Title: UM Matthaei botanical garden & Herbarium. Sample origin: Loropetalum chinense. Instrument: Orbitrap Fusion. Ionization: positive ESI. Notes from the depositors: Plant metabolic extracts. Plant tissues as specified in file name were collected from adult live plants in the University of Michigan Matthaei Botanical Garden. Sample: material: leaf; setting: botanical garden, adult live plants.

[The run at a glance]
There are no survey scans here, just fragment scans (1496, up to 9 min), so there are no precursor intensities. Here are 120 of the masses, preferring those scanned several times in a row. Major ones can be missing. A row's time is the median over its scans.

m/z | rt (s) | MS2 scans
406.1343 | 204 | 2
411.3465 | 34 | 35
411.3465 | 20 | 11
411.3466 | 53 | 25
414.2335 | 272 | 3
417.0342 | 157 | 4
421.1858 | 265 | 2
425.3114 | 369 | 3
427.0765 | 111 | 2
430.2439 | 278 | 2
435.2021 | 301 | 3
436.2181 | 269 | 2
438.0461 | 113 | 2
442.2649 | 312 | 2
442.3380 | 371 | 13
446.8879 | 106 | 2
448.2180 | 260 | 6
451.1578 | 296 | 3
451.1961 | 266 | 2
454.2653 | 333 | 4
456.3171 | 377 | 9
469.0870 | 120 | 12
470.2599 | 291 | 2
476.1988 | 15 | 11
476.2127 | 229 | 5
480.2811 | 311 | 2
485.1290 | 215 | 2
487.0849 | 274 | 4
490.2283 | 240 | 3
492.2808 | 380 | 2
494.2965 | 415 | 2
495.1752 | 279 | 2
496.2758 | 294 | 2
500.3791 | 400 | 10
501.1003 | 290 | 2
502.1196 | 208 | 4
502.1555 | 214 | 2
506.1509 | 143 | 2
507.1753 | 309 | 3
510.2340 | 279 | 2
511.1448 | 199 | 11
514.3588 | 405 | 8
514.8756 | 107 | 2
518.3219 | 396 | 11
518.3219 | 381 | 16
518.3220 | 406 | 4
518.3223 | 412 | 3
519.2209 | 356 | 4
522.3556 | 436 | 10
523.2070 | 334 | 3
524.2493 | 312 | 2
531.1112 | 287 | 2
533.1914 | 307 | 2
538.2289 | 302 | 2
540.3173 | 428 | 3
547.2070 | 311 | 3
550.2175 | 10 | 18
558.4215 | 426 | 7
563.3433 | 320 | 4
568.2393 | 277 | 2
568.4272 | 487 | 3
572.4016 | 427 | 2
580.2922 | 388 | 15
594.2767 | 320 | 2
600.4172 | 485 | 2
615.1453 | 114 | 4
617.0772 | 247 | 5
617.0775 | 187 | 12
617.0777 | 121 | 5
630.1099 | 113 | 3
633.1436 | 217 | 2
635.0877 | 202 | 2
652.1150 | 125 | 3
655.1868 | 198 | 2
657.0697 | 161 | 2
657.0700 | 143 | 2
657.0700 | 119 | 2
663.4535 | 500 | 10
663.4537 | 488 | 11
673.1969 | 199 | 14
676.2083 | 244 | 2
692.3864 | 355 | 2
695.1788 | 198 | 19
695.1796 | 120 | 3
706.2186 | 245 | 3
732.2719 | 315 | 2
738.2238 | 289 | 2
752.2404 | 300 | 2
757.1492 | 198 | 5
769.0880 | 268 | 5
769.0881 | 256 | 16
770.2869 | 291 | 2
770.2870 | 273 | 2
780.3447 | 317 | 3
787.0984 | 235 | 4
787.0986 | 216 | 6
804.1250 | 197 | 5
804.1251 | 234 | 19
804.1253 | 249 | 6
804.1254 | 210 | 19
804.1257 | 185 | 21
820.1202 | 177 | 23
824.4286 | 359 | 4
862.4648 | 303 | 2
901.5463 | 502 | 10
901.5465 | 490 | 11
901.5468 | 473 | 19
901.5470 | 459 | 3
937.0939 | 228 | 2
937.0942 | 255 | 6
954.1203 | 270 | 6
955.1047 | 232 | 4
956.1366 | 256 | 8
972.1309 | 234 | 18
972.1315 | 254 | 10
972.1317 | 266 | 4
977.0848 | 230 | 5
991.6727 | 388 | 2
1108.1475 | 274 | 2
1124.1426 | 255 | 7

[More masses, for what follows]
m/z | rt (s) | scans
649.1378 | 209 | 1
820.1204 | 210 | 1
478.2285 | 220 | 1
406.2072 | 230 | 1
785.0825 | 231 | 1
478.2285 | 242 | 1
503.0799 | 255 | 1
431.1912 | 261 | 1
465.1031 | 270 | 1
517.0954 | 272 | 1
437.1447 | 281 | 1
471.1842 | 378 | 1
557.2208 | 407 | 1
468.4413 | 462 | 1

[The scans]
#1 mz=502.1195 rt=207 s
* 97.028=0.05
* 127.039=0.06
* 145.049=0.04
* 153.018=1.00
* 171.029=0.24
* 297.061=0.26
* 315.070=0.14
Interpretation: [3,4,5-trihydroxy-6-(3,4,5-trihydroxybenzoyl)oxyoxan-2-yl]methyl 3,4,5-trihydroxybenzoate, C20H20O14, [M+NH4]+, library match (level 2). SMILES O=C(OCC1OC(OC(=O)c2cc(O)c(O)c(O)c2)C(O)C(O)C1O)c1cc(O)c(O)c(O)c1 Regioisomers cannot be ruled out by MS2.
Annotated peaks: 97.028: C5H5O2+; 127.039: C6H7O3+; 145.049: C6H9O4+; 153.018: C7H5O4+; 171.029: C7H7O5+; 297.061: C13H13O8+

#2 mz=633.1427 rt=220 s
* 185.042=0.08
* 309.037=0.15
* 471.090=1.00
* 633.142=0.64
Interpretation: Likely kaempferol 3,7-di-O-glucoside, O=c1c(OC2OC(CO)C(O)C(O)C2O)c(-c2ccc(O)cc2)oc2cc(OC3OC(CO)C(O)C(O)C3O)cc(O)c12 or a close isomer (C27H30O16, [M+Na]+). Confidence 0.76. Class: Flavonoids.
Candidates for C27H30O16 [M+Na]+, with the chance of each: kaempferol 3,7-di-O-glucoside, O=c1c(OC2OC(CO)C(O)C(O)C2O)c(-c2ccc(O)cc2)oc2cc(OC3OC(CO)C(O)C(O)C3O)cc(O)c12, p=0.16; Cyanidin-3,5-di-O-glucoside, [O-]c1cc(-c2[o+]c3cc(O)cc(OC4OC(CO)C(O)C(O)C4O)c3cc2OC2OC(CO)C(O)C(O)C2O)ccc1O, p=0.10; other, p=0.74
Annotated peaks: 185.042: C6H10NaO5+; 309.037: C15H10NaO6+; 471.090: C21H20NaO11+; 633.142: C27H30NaO16+ (precursor)

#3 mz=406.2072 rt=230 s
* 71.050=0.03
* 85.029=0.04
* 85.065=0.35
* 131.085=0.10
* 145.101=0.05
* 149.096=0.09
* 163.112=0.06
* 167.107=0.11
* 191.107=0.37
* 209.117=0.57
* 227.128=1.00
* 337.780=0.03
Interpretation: Neutral formula C18H28O9 ([M+NH4]+); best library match 12:4+3O fatty acyl hexoside, SMILES C1CC(=O)C(CC=CCCOC2OC(CO)C(O)C(O)C2O)C1CC(=O)O. No standard was run, so an isomer is possible. (Fatty Acyls).
Annotated peaks: 71.050: C4H7O+; 85.029: C4H5O2+; 85.065: C5H9O+; 131.085: C10H11+; 145.101: C11H13+; 149.096: C10H13O+; 163.112: C11H15O+; 167.107: C10H15O2+; 191.107: C12H15O2+; 209.117: C12H17O3+; 227.128: C12H19O4+

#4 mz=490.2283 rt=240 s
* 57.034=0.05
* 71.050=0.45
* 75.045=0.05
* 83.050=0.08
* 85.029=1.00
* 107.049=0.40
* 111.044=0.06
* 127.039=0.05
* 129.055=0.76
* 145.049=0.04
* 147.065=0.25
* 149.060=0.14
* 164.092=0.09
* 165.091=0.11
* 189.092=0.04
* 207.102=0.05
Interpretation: Tentatively Eugenol rutinoside, C=CCc1ccc(OC2OC(COC3OC(C)C(O)C(O)C3O)C(O)C(O)C2O)c(OC)c1 or a related isomer (C22H32O11, [M+NH4]+). Confidence 0.52.
Candidates for C22H32O11 [M+NH4]+, with the chance of each: Eugenol rutinoside, C=CCc1ccc(OC2OC(COC3OC(C)C(O)C(O)C3O)C(O)C(O)C2O)c(OC)c1, p=0.35; other, p=0.65
Annotated peaks: 57.034: C3H5O+; 71.050: C4H7O+; 75.045: C3H7O2+; 83.050: C5H7O+; 85.029: C4H5O2+; 107.049: C7H7O+; 111.044: C6H7O2+; 127.039: C6H7O3+; 129.055: C6H9O3+; 147.065: C6H11O4+; 149.060: C9H9O2+; 164.092: C6H14NO4+; 165.091: C10H13O2+; 207.102: C12H15O3+

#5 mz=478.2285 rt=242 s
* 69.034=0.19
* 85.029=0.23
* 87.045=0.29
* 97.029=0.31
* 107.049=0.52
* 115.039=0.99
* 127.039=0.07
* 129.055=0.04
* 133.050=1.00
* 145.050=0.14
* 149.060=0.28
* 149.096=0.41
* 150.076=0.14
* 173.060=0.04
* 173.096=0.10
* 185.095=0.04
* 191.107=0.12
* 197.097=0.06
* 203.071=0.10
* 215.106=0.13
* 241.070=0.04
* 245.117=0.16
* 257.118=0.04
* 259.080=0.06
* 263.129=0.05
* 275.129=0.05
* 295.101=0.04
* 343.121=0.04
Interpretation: Level 2: C21H32O11 | [M+NH4]+ | CC(CCc1ccc(O)cc1)OC1OC(COC2OCC(O)(CO)C2O)C(O)C(O)C1O A positional isomer or stereoisomer could give the same spectrum. (Lipids and lipid-like molecules / Fatty Acyls).
Annotated peaks: 69.034: C4H5O+; 85.029: C4H5O2+; 87.045: C4H7O2+; 97.029: C5H5O2+; 107.049: C7H7O+; 115.039: C5H7O3+; 127.039: C6H7O3+; 133.050: C5H9O4+; 145.050: C6H9O4+; 149.060: C9H9O2+; 149.096: C10H13O+; 150.076: C5H12NO4+; 173.060: C11H9O2+; 173.096: C12H13O+; 191.107: C12H15O2+; 197.097: C14H13O+; 203.071: C12H11O3+; 215.106: C14H15O2+; 241.070: C11H13O6+; 245.117: C15H17O3+; 257.118: C16H17O3+

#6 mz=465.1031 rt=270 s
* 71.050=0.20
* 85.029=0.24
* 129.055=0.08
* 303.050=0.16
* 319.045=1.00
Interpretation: Putatively Myricitrin (C21H20O12, [M+H]+): CC1OC(Oc2c(-c3cc(O)c(O)c(O)c3)oc3cc(O)cc(O)c3c2=O)C(O)C(O)C1O No standard was run, so an isomer is possible. Compound class: Phenylpropanoids and polyketides > Flavonoids.
Annotated peaks: 71.050: C4H7O+; 85.029: C4H5O2+; 129.055: C6H9O3+; 303.050: C15H11O7+; 319.045: C15H11O8+

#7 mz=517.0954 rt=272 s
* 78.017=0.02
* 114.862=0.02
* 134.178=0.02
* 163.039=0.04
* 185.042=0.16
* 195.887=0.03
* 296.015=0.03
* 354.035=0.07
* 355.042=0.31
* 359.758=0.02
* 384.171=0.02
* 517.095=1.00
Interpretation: Tentatively Laricitrin 3-O-glucoside, COc1cc(-c2oc3cc(O)cc(O)c3c(=O)c2OC2OC(CO)C(O)C(O)C2O)cc(O)c1O or a related isomer (C22H22O13, [M+Na]+). Confidence 0.51. Class: Flavonoids.
Candidates for C22H22O13 [M+Na]+, with the chance of each: Laricitrin 3-O-glucoside, COc1cc(-c2oc3cc(O)cc(O)c3c(=O)c2OC2OC(CO)C(O)C(O)C2O)cc(O)c1O, p=0.11; COc1c(O)cc2oc(-c3ccc(O)c(O)c3)c(OC3OC(CO)C(O)C(O)C3O)c(=O)c2c1O, p=0.03; other, p=0.86
Annotated peaks: 163.039: C9H7O3+; 185.042: C6H10NaO5+; 354.035: C16H11NaO8+•; 355.042: C16H12NaO8+; 517.095: C22H22NaO13+ (precursor)

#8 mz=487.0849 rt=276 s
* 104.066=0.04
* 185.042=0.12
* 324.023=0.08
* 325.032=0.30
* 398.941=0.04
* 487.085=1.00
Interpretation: Comes out with scan 6, and together they fit one molecule, C21H20O12, as [M+H]+ there and [M+Na]+ here. From this scan alone: Likely Hyperoside, O=c1c(OC2OC(CO)C(O)C(O)C2O)c(-c2ccc(O)c(O)c2)oc2cc(O)cc(O)c12 or a close isomer (C21H20O12, [M+Na]+). Confidence 0.85.
Candidates for C21H20O12 [M+Na]+, with the chance of each: Hyperoside, O=c1c(OC2OC(CO)C(O)C(O)C2O)c(-c2ccc(O)c(O)c2)oc2cc(O)cc(O)c12, p=0.16; Isoquercitroside, O=c1c(OC2OC(C(O)CO)C(O)C2O)c(-c2ccc(O)c(O)c2)oc2cc(O)cc(O)c12, p=0.10; O=c1c(OC2OC(CO)C(O)C(O)C2O)c(-c2ccc(O)cc2)oc2cc(O)c(O)c(O)c12, p=0.03; other, p=0.71
Annotated peaks: 185.042: C6H10NaO5+; 325.032: C15H10NaO7+; 487.085: C21H20NaO12+ (precursor)

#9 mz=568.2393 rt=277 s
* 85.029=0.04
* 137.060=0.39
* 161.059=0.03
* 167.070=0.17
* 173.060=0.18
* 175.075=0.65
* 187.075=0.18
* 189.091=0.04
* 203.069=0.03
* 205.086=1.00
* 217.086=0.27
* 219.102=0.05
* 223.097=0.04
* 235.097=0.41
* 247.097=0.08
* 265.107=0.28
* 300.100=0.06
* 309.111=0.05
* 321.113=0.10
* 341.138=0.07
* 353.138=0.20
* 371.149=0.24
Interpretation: Tentatively Isoeucommin A, COc1cc(C2OCC3C(c4cc(OC)c(O)c(OC)c4)OCC23)ccc1OC1OC(CO)C(O)C(O)C1O or a related isomer (C27H34O12, [M+NH4]+). Confidence 0.52. Class: Lignan glycosides.
Candidates for C27H34O12 [M+NH4]+, with the chance of each: Isoeucommin A, COc1cc(C2OCC3C(c4cc(OC)c(O)c(OC)c4)OCC23)ccc1OC1OC(CO)C(O)C(O)C1O, p=0.26; Eucommin A, COc1cc(C2OCC3C(c4cc(OC)c(OC5OC(CO)C(O)C(O)C5O)c(OC)c4)OCC23)ccc1O, p=0.11; other, p=0.63
Annotated peaks: 85.029: C4H5O2+; 137.060: C8H9O2+; 167.070: C9H11O3+; 173.060: C11H9O2+; 175.075: C11H11O2+; 187.075: C12H11O2+; 189.091: C12H13O2+; 205.086: C12H13O3+; 217.086: C13H13O3+; 219.102: C13H15O3+; 235.097: C13H15O4+; 247.097: C14H15O4+; 265.107: C14H17O5+; 341.138: C20H21O5+; 371.149: C21H23O6+

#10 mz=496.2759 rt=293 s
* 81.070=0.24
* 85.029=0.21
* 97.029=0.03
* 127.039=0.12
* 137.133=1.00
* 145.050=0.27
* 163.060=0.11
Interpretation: Tentatively Jasminoside N, CC(C)=CCCC(C)=CCOC1OC(COC2OC(CO)C(O)C(O)C2O)C(O)C(O)C1O or a related isomer (C22H38O11, [M+NH4]+). Confidence 0.51.
Candidates for C22H38O11 [M+NH4]+, with the chance of each: Jasminoside N, CC(C)=CCCC(C)=CCOC1OC(COC2OC(CO)C(O)C(O)C2O)C(O)C(O)C1O, p=0.12; C=CC(C)(CCC=C(C)C)OC1OC(CO)C(OC2OC(CO)C(O)C(O)C2O)C(O)C1O, p=0.09; CC(C)=CCCC(C)=CCOC1OC(CO)C(OC2OC(CO)C(O)C(O)C2O)C(O)C1O, p=0.06; C=CC(C)(CCC=C(C)C)OC1OC(COC2OC(CO)C(O)C(O)C2O)C(O)C(O)C1O (in silico), p=0.03; other, p=0.70
Annotated peaks: 81.070: C6H9+; 85.029: C4H5O2+; 127.039: C6H7O3+; 137.133: C10H17+; 145.050: C6H9O4+; 163.060: C6H11O5+

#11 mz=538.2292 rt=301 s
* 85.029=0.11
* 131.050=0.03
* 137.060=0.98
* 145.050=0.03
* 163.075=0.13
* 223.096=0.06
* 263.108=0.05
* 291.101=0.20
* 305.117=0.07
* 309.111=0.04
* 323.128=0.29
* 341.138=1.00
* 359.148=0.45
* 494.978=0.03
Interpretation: Tentatively Matairesinoside, COc1cc(CC2COC(=O)C2Cc2ccc(OC3OC(CO)C(O)C(O)C3O)c(OC)c2)ccc1O or a related isomer (C26H32O11, [M+NH4]+). Confidence 0.53. Class: Lignan glycosides.
Annotated peaks: 85.029: C4H5O2+; 137.060: C8H9O2+; 163.075: C10H11O2+; 223.096: C12H15O4+; 291.101: C19H15O3+; 341.138: C20H21O5+

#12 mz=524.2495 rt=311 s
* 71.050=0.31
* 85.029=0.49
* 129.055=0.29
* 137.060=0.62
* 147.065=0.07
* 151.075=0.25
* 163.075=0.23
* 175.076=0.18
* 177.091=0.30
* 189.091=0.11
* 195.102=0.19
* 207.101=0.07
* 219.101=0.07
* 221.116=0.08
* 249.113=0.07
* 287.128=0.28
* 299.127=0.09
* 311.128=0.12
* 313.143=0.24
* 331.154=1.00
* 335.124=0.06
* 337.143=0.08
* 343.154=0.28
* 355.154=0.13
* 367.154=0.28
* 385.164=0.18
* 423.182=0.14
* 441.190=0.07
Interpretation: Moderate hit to Icariside E4, COc1cc(C2Oc3c(OC)cc(CCCO)cc3C2CO)ccc1OC1OC(C)C(O)C(O)C1O; C26H34O10 as [M+NH4]+. The formula is firmer than the structure.
Annotated peaks: 71.050: C4H7O+; 85.029: C4H5O2+; 129.055: C6H9O3+; 137.060: C8H9O2+; 147.065: C6H11O4+; 151.075: C9H11O2+; 163.075: C10H11O2+; 175.076: C11H11O2+; 177.091: C11H13O2+; 195.102: C11H15O3+; 207.101: C12H15O3+; 287.128: C17H19O4+; 313.143: C19H21O4+; 331.154: C19H23O5+; 343.154: C20H23O5+

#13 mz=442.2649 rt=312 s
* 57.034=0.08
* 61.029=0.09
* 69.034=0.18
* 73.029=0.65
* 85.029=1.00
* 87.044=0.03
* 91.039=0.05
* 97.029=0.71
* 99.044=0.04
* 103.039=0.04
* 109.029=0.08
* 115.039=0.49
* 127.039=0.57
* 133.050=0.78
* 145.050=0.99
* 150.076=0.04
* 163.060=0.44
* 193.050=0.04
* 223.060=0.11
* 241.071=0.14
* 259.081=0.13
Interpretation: Neutral formula C19H36O10 ([M+NH4]+); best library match 2-octoxy-6-[[(2S,3R,4S,5R)-3,4,5-trihydroxyoxan-2-yl]oxymethyl]oxane-3,4,5-triol, SMILES CCCCCCCCOC1OC(COC2OCC(O)C(O)C2O)C(O)C(O)C1O. Stereochemistry is not determined.
Annotated peaks: 57.034: C3H5O+; 61.029: C2H5O2+; 69.034: C4H5O+; 73.029: C3H5O2+; 85.029: C4H5O2+; 87.044: C4H7O2+; 91.039: C3H7O3+; 97.029: C5H5O2+; 99.044: C5H7O2+; 103.039: C4H7O3+; 109.029: C6H5O2+; 115.039: C5H7O3+; 127.039: C6H7O3+; 133.050: C5H9O4+; 145.050: C6H9O4+; 150.076: C5H12NO4+; 163.060: C6H11O5+; 193.050: C10H9O4+; 223.060: C11H11O5+; 241.071: C11H13O6+

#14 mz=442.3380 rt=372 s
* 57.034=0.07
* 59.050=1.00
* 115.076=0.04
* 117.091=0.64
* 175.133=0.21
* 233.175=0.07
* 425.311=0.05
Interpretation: [M+NH4]+ of C21H44O8, probably PPG (7), CC(O)COC(C)COC(C)COC(C)COC(C)COC(C)COC(C)CO. Confidence 0.86. Class: Organooxygen compounds.
Candidates for C21H44O8 [M+NH4]+, with the chance of each: PPG (7), CC(O)COC(C)COC(C)COC(C)COC(C)COC(C)COC(C)CO, p=0.86; CC(O)COCC(C)OCC(C)OCC(C)OCC(C)OCC(C)OCC(C)O, p=0.03; other, p=0.11
Annotated peaks: 57.034: C3H5O+; 59.050: C3H7O+; 115.076: C6H11O2+; 117.091: C6H13O2+; 175.133: C9H19O3+; 233.175: C12H25O4+; 425.311: C21H45O8+ (loss of NH3)

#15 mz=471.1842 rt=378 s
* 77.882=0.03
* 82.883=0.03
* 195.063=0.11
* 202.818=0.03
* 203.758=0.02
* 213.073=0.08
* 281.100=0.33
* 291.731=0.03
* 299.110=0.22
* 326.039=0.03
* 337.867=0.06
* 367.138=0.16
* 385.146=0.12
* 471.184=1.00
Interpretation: [M+Na]+ of C20H32O11, probably CC(O)CC(=O)OC(C)CC(=O)OC(C)CC(=O)OC(C)CC(=O)OC(C)CC(=O)O. Confidence 0.77.
Candidates for C20H32O11 [M+Na]+, with the chance of each: CC(O)CC(=O)OC(C)CC(=O)OC(C)CC(=O)OC(C)CC(=O)OC(C)CC(=O)O, p=0.77; other, p=0.23
Annotated peaks: 195.063: C8H12NaO4+; 281.100: C12H18NaO6+; 299.110: C12H20NaO7+; 367.138: C16H24NaO8+; 385.146: C16H26NaO9+ (loss of C4H6O2); 471.184: C20H32NaO11+ (precursor)

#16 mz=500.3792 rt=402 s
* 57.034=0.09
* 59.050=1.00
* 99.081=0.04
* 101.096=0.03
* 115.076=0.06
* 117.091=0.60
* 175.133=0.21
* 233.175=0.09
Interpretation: [M+NH4]+ of C24H50O9, probably PPG (8), CC(O)COC(C)COC(C)COC(C)COC(C)COC(C)COC(C)COC(C)CO. Confidence 0.72. Class: Organooxygen compounds.
Candidates for C24H50O9 [M+NH4]+, with the chance of each: PPG (8), CC(O)COC(C)COC(C)COC(C)COC(C)COC(C)COC(C)COC(C)CO, p=0.72; CC(O)COC(C)COC(C)COC(C)COCC(C)OCC(C)OCC(C)OCC(C)O, p=0.06; other, p=0.22
Annotated peaks: 57.034: C3H5O+; 59.050: C3H7O+; 115.076: C6H11O2+; 117.091: C6H13O2+; 175.133: C9H19O3+; 233.175: C12H25O4+

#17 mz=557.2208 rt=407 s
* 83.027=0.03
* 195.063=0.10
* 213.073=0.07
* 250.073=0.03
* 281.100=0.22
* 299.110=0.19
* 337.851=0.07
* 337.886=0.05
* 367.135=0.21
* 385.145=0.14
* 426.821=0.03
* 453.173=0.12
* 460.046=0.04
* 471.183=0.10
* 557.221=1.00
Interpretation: [M+Na]+ of C24H38O13, probably CC(O)CC(=O)OC(C)CC(=O)OC(C)CC(=O)OC(C)CC(=O)OC(C)CC(=O)OC(C)CC(=O)O. Confidence 0.78. Class: Carboxylic acids and derivatives.
Candidates for C24H38O13 [M+Na]+, with the chance of each: CC(O)CC(=O)OC(C)CC(=O)OC(C)CC(=O)OC(C)CC(=O)OC(C)CC(=O)OC(C)CC(=O)O, p=0.78; other, p=0.22
Annotated peaks: 195.063: C8H12NaO4+; 213.073: C8H14NaO5+; 281.100: C12H18NaO6+; 299.110: C12H20NaO7+; 453.173: C20H30NaO10+; 471.183: C20H32NaO11+ (loss of C4H6O2); 557.221: C24H38NaO13+ (precursor)

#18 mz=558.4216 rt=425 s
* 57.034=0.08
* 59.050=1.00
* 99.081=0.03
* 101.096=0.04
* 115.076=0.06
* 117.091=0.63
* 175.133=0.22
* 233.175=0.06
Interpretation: C27H56O10, seen as [M+NH4]+; assigned to PPG (9), CC(O)COC(C)COC(C)COC(C)COC(C)COC(C)COC(C)COC(C)COC(C)CO. Confidence 0.97. Class: Organooxygen compounds.
Candidates for C27H56O10 [M+NH4]+, with the chance of each: PPG (9), CC(O)COC(C)COC(C)COC(C)COC(C)COC(C)COC(C)COC(C)COC(C)CO, p=0.97; other, p=0.03
Annotated peaks: 57.034: C3H5O+; 59.050: C3H7O+; 115.076: C6H11O2+; 117.091: C6H13O2+; 175.133: C9H19O3+; 233.175: C12H25O4+

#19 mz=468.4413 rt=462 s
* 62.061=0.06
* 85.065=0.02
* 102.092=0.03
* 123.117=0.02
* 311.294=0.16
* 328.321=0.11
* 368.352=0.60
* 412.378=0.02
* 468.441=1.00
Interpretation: Likely CCCCCCCCCCCCCCCCCC(=O)OCCN1C(C)(C)CC(O)CC1(C)C or a close isomer (C29H57NO3, [M+H]+). Confidence 0.71. Class: Fatty Acyls.
Annotated peaks: 62.061: C2H8NO+; 102.092: C5H12NO+; 123.117: C9H15+; 311.294: C20H39O2+; 328.321: C20H42NO2+; 368.352: C23H46NO2+; 468.441: C29H58NO3+ (precursor)

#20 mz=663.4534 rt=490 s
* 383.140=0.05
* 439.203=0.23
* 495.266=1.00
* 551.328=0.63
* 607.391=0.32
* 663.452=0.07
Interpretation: [M+H]+ of Tris(2,4-di-tert-butylphenyl)phosphate (C42H63O4P); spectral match. CC(C)(C)c1ccc(OP(=O)(Oc2ccc(C(C)(C)C)cc2C(C)(C)C)Oc2ccc(C(C)(C)C)cc2C(C)(C)C)c(C(C)(C)C)c1.
Annotated peaks: 439.203: C26H32O4P+; 495.266: C30H40O4P+; 551.328: C34H48O4P+; 607.391: C38H56O4P+ (loss of C4H8); 663.452: C42H64O4P+ (precursor)

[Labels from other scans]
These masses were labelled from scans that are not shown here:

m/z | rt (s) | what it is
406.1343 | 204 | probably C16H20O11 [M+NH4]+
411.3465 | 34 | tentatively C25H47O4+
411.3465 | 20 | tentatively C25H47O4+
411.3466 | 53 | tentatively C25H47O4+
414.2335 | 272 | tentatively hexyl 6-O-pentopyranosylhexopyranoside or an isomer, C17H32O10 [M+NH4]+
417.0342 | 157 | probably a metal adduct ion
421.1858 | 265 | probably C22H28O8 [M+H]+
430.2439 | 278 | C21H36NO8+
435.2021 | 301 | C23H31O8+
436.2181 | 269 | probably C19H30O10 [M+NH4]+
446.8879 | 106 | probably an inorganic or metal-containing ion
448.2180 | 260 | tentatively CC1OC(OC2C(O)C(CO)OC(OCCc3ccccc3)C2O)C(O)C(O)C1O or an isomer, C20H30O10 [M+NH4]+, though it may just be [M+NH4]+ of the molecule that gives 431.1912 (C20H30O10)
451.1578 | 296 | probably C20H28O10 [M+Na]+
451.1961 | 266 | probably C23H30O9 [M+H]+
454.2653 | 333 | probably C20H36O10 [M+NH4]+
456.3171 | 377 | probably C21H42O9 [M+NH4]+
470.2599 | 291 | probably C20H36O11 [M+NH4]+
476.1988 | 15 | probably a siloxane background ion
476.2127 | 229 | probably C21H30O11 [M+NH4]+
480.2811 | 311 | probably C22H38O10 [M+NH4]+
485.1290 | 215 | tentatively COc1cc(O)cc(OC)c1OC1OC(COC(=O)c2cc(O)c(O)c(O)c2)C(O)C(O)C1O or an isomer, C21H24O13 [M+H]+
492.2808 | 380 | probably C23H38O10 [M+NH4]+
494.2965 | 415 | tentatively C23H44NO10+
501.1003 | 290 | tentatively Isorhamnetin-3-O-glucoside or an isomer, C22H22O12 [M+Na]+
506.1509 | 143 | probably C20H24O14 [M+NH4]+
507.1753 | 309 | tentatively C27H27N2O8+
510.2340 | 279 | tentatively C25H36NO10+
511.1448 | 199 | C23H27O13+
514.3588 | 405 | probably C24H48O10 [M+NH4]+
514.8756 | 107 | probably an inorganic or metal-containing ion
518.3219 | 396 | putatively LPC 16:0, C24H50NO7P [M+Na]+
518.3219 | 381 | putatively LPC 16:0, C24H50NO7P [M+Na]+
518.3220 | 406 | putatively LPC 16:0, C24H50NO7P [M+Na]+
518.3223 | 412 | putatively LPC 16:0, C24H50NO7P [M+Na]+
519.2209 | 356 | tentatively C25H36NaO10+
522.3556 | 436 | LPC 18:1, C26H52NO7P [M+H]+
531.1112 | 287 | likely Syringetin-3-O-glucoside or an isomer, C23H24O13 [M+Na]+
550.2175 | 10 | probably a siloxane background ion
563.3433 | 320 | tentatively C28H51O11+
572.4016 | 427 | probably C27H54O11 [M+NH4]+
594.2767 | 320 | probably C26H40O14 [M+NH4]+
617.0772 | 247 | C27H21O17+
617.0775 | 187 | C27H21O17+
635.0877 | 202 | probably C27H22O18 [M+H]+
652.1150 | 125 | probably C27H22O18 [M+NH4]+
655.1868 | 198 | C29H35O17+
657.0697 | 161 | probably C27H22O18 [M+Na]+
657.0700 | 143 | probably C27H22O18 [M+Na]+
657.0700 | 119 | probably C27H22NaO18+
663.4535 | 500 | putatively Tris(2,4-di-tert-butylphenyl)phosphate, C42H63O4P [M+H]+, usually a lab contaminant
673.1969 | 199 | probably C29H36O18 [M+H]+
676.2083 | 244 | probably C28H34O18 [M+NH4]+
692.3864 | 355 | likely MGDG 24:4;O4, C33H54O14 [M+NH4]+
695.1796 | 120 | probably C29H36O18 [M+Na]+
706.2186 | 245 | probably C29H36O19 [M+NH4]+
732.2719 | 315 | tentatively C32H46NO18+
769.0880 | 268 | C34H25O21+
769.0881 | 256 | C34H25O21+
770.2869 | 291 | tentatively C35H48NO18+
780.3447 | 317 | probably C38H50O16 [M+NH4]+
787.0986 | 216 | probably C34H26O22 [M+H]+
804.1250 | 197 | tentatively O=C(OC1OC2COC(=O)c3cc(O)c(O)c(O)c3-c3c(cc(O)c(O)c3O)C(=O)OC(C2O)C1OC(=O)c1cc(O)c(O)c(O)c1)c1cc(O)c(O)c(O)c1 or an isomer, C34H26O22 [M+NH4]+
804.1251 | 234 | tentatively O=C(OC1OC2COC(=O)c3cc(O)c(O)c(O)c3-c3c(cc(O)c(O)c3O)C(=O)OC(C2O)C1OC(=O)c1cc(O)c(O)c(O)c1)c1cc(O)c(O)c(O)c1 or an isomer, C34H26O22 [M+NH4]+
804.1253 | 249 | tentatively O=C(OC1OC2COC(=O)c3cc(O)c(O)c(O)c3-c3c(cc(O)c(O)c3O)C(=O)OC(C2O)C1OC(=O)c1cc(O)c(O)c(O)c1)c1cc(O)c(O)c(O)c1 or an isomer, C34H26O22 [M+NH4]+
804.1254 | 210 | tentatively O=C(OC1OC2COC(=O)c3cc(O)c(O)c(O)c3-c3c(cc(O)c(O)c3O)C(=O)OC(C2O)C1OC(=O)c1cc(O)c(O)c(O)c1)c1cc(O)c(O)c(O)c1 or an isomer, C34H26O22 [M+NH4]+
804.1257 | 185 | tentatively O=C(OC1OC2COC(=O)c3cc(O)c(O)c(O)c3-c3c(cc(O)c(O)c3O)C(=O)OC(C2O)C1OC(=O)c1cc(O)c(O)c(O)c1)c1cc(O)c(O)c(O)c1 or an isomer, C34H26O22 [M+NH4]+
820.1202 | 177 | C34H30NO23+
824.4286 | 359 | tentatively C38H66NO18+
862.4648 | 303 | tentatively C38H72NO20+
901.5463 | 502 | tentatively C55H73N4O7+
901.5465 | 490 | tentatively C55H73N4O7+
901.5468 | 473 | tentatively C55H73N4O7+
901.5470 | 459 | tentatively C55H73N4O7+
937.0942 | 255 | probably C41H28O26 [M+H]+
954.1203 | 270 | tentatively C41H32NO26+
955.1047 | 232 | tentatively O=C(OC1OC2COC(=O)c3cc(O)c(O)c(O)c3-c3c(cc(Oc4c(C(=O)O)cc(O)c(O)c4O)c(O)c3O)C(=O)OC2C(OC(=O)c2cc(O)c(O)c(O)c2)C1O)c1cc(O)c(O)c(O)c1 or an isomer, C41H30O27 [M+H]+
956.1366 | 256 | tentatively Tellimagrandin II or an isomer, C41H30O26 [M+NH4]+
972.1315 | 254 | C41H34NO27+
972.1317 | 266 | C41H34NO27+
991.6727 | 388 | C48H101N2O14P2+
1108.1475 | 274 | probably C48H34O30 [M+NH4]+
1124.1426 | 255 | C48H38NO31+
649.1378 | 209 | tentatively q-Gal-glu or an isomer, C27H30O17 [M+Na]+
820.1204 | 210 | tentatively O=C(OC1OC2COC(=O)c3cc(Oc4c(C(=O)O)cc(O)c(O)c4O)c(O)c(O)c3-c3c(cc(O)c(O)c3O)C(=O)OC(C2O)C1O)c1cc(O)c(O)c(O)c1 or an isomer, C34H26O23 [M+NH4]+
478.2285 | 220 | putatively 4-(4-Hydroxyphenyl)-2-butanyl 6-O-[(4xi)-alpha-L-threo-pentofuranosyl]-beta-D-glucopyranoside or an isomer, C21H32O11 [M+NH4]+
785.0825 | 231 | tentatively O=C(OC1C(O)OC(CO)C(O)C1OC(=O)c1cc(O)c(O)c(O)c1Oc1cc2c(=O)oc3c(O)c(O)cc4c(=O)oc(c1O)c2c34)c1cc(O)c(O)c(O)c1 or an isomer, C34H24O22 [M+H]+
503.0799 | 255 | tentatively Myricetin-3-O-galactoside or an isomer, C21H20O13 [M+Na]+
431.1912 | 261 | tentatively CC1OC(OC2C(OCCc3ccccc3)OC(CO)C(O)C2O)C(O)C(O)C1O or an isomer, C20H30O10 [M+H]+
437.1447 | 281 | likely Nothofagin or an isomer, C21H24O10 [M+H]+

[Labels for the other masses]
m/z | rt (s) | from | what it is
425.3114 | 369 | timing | probably [M+H]+ of the molecule that gives 442.3380 (likely PPG (7)), usually a lab contaminant
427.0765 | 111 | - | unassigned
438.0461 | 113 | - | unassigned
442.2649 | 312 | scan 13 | putatively 2-octoxy-6-[[(2S,3R,4S,5R)-3,4,5-trihydroxyoxan-2-yl]oxymethyl]oxane-3,4,5-triol or an isomer, C19H36O10 [M+NH4]+
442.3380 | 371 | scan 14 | likely PPG (7), C21H44O8 [M+NH4]+, usually a lab contaminant
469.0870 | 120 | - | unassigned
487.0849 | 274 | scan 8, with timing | likely Hyperoside or an isomer, C21H20O12 [M+Na]+, though it may just be [M+Na]+ of the molecule that gives 465.1031 (putatively Myricitrin or an isomer)
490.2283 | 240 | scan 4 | tentatively Eugenol rutinoside or an isomer, C22H32O11 [M+NH4]+
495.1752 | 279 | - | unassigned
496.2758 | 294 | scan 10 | tentatively Jasminoside N or an isomer, C22H38O11 [M+NH4]+
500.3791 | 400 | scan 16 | likely PPG (8), C24H50O9 [M+NH4]+, usually a lab contaminant
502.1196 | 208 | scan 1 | putatively [3,4,5-trihydroxy-6-(3,4,5-trihydroxybenzoyl)oxyoxan-2-yl]methyl 3,4,5-trihydroxybenzoate or an isomer, C20H20O14 [M+NH4]+
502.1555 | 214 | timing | probably [M+NH4]+ of the molecule that gives 485.1290 (C21H24O13)
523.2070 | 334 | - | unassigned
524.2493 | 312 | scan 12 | tentatively Icariside E4 or an isomer, C26H34O10 [M+NH4]+
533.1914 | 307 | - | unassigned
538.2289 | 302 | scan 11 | tentatively Matairesinoside or an isomer, C26H32O11 [M+NH4]+
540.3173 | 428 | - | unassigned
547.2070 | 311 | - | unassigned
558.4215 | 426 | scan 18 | PPG (9), C27H56O10 [M+NH4]+, usually a lab contaminant
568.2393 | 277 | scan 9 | tentatively Isoeucommin A or an isomer, C27H34O12 [M+NH4]+
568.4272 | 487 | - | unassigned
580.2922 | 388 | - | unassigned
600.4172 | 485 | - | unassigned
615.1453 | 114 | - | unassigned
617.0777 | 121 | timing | probably [M+H-H2O]+ of the molecule that gives 652.1150 (C27H22O18)
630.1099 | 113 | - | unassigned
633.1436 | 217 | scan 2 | likely kaempferol 3,7-di-O-glucoside or an isomer, C27H30O16 [M+Na]+
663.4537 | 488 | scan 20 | putatively Tris(2,4-di-tert-butylphenyl)phosphate, C42H63O4P [M+H]+, usually a lab contaminant
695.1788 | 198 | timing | probably [M+Na]+ of the molecule that gives 673.1969 (C29H36O18)
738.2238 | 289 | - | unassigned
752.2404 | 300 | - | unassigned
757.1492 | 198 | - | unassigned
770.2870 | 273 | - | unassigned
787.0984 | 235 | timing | probably [M+H]+ of the molecule that gives 804.1251 (C34H26O22)
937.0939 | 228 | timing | probably [M+H-H2O]+ of the molecule that gives 955.1047 (C41H30O27)
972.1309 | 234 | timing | probably [M+NH4]+ of the molecule that gives 955.1047 (C41H30O27)
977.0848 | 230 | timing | probably [M+Na]+ of the molecule that gives 955.1047 (C41H30O27)
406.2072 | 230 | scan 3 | putatively 12:4+3O fatty acyl hexoside or an isomer, C18H28O9 [M+NH4]+
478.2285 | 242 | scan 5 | putatively CC(CCc1ccc(O)cc1)OC1OC(COC2OCC(O)(CO)C2O)C(O)C(O)C1O or an isomer, C21H32O11 [M+NH4]+
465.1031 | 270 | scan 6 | putatively Myricitrin or an isomer, C21H20O12 [M+H]+
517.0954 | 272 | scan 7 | tentatively Laricitrin 3-O-glucoside or an isomer, C22H22O13 [M+Na]+
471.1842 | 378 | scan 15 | likely CC(O)CC(=O)OC(C)CC(=O)OC(C)CC(=O)OC(C)CC(=O)OC(C)CC(=O)O, C20H32O11 [M+Na]+
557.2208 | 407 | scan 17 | likely CC(O)CC(=O)OC(C)CC(=O)OC(C)CC(=O)OC(C)CC(=O)OC(C)CC(=O)OC(C)CC(=O)O, C24H38O13 [M+Na]+, usually a lab contaminant
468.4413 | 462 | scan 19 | likely CCCCCCCCCCCCCCCCCC(=O)OCCN1C(C)(C)CC(O)CC1(C)C or an isomer, C29H57NO3 [M+H]+, usually a lab contaminant

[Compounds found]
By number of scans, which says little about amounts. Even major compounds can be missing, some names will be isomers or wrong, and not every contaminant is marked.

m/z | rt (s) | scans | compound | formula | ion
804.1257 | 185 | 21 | tentatively O=C(OC1OC2COC(=O)c3cc(O)c(O)c(O)c3-c3c(cc(O)c(O)c3O)C(=O)OC(C2O)C1OC(=O)c1cc(O)c(O)c(O)c1)c1cc(O)c(O)c(O)c1 or an isomer | C34H26O22 | [M+NH4]+
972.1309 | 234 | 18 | tentatively O=C(OC1OC2COC(=O)c3cc(O)c(O)c(O)c3-c3c(cc(Oc4c(C(=O)O)cc(O)c(O)c4O)c(O)c3O)C(=O)OC2C(OC(=O)c2cc(O)c(O)c(O)c2)C1O)c1cc(O)c(O)c(O)c1 or an isomer | C41H30O27 | probably [M+NH4]+
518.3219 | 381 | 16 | putatively LPC 16:0 | C24H50NO7P | [M+Na]+
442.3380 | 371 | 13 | likely PPG (7), usually a lab contaminant | C21H44O8 | [M+NH4]+
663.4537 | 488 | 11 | putatively Tris(2,4-di-tert-butylphenyl)phosphate, usually a lab contaminant | C42H63O4P | [M+H]+
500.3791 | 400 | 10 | likely PPG (8), usually a lab contaminant | C24H50O9 | [M+NH4]+
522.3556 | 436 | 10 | LPC 18:1 | C26H52NO7P | [M+H]+
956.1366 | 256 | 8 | tentatively Tellimagrandin II or an isomer | C41H30O26 | [M+NH4]+
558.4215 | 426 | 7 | PPG (9), usually a lab contaminant | C27H56O10 | [M+NH4]+
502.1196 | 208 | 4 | putatively [3,4,5-trihydroxy-6-(3,4,5-trihydroxybenzoyl)oxyoxan-2-yl]methyl 3,4,5-trihydroxybenzoate or an isomer | C20H20O14 | [M+NH4]+
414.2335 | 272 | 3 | tentatively hexyl 6-O-pentopyranosylhexopyranoside or an isomer | C17H32O10 | [M+NH4]+
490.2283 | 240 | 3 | tentatively Eugenol rutinoside or an isomer | C22H32O11 | [M+NH4]+
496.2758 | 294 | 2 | tentatively Jasminoside N or an isomer | C22H38O11 | [M+NH4]+
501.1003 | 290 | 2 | tentatively Isorhamnetin-3-O-glucoside or an isomer | C22H22O12 | [M+Na]+
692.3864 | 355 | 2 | likely MGDG 24:4;O4 | C33H54O14 | [M+NH4]+
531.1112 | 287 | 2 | likely Syringetin-3-O-glucoside or an isomer | C23H24O13 | [M+Na]+
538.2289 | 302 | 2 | tentatively Matairesinoside or an isomer | C26H32O11 | [M+NH4]+
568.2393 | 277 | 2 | tentatively Isoeucommin A or an isomer | C27H34O12 | [M+NH4]+
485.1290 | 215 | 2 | tentatively COc1cc(O)cc(OC)c1OC1OC(COC(=O)c2cc(O)c(O)c(O)c2)C(O)C(O)C1O or an isomer | C21H24O13 | [M+H]+
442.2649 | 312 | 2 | putatively 2-octoxy-6-[[(2S,3R,4S,5R)-3,4,5-trihydroxyoxan-2-yl]oxymethyl]oxane-3,4,5-triol or an isomer | C19H36O10 | [M+NH4]+
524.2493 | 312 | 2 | tentatively Icariside E4 or an isomer | C26H34O10 | [M+NH4]+
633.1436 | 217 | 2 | likely kaempferol 3,7-di-O-glucoside or an isomer | C27H30O16 | [M+Na]+
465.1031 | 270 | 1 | putatively Myricitrin or an isomer | C21H20O12 | [M+H]+
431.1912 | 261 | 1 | tentatively CC1OC(OC2C(OCCc3ccccc3)OC(CO)C(O)C2O)C(O)C(O)C1O or an isomer | C20H30O10 | [M+H]+
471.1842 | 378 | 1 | likely CC(O)CC(=O)OC(C)CC(=O)OC(C)CC(=O)OC(C)CC(=O)OC(C)CC(=O)O | C20H32O11 | [M+Na]+
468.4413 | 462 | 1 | likely CCCCCCCCCCCCCCCCCC(=O)OCCN1C(C)(C)CC(O)CC1(C)C or an isomer, usually a lab contaminant | C29H57NO3 | [M+H]+
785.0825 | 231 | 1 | tentatively O=C(OC1C(O)OC(CO)C(O)C1OC(=O)c1cc(O)c(O)c(O)c1Oc1cc2c(=O)oc3c(O)c(O)cc4c(=O)oc(c1O)c2c34)c1cc(O)c(O)c(O)c1 or an isomer | C34H24O22 | [M+H]+
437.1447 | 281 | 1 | likely Nothofagin or an isomer | C21H24O10 | [M+H]+
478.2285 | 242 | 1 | putatively CC(CCc1ccc(O)cc1)OC1OC(COC2OCC(O)(CO)C2O)C(O)C(O)C1O or an isomer | C21H32O11 | [M+NH4]+
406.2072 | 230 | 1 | putatively 12:4+3O fatty acyl hexoside or an isomer | C18H28O9 | [M+NH4]+
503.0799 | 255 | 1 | tentatively Myricetin-3-O-galactoside or an isomer | C21H20O13 | [M+Na]+
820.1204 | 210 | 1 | tentatively O=C(OC1OC2COC(=O)c3cc(Oc4c(C(=O)O)cc(O)c(O)c4O)c(O)c(O)c3-c3c(cc(O)c(O)c3O)C(=O)OC(C2O)C1O)c1cc(O)c(O)c(O)c1 or an isomer | C34H26O23 | [M+NH4]+
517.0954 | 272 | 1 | tentatively Laricitrin 3-O-glucoside or an isomer | C22H22O13 | [M+Na]+
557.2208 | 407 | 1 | likely CC(O)CC(=O)OC(C)CC(=O)OC(C)CC(=O)OC(C)CC(=O)OC(C)CC(=O)OC(C)CC(=O)O, usually a lab contaminant | C24H38O13 | [M+Na]+
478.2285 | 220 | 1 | putatively 4-(4-Hydroxyphenyl)-2-butanyl 6-O-[(4xi)-alpha-L-threo-pentofuranosyl]-beta-D-glucopyranoside or an isomer | C21H32O11 | [M+NH4]+
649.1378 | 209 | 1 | tentatively q-Gal-glu or an isomer | C27H30O17 | [M+Na]+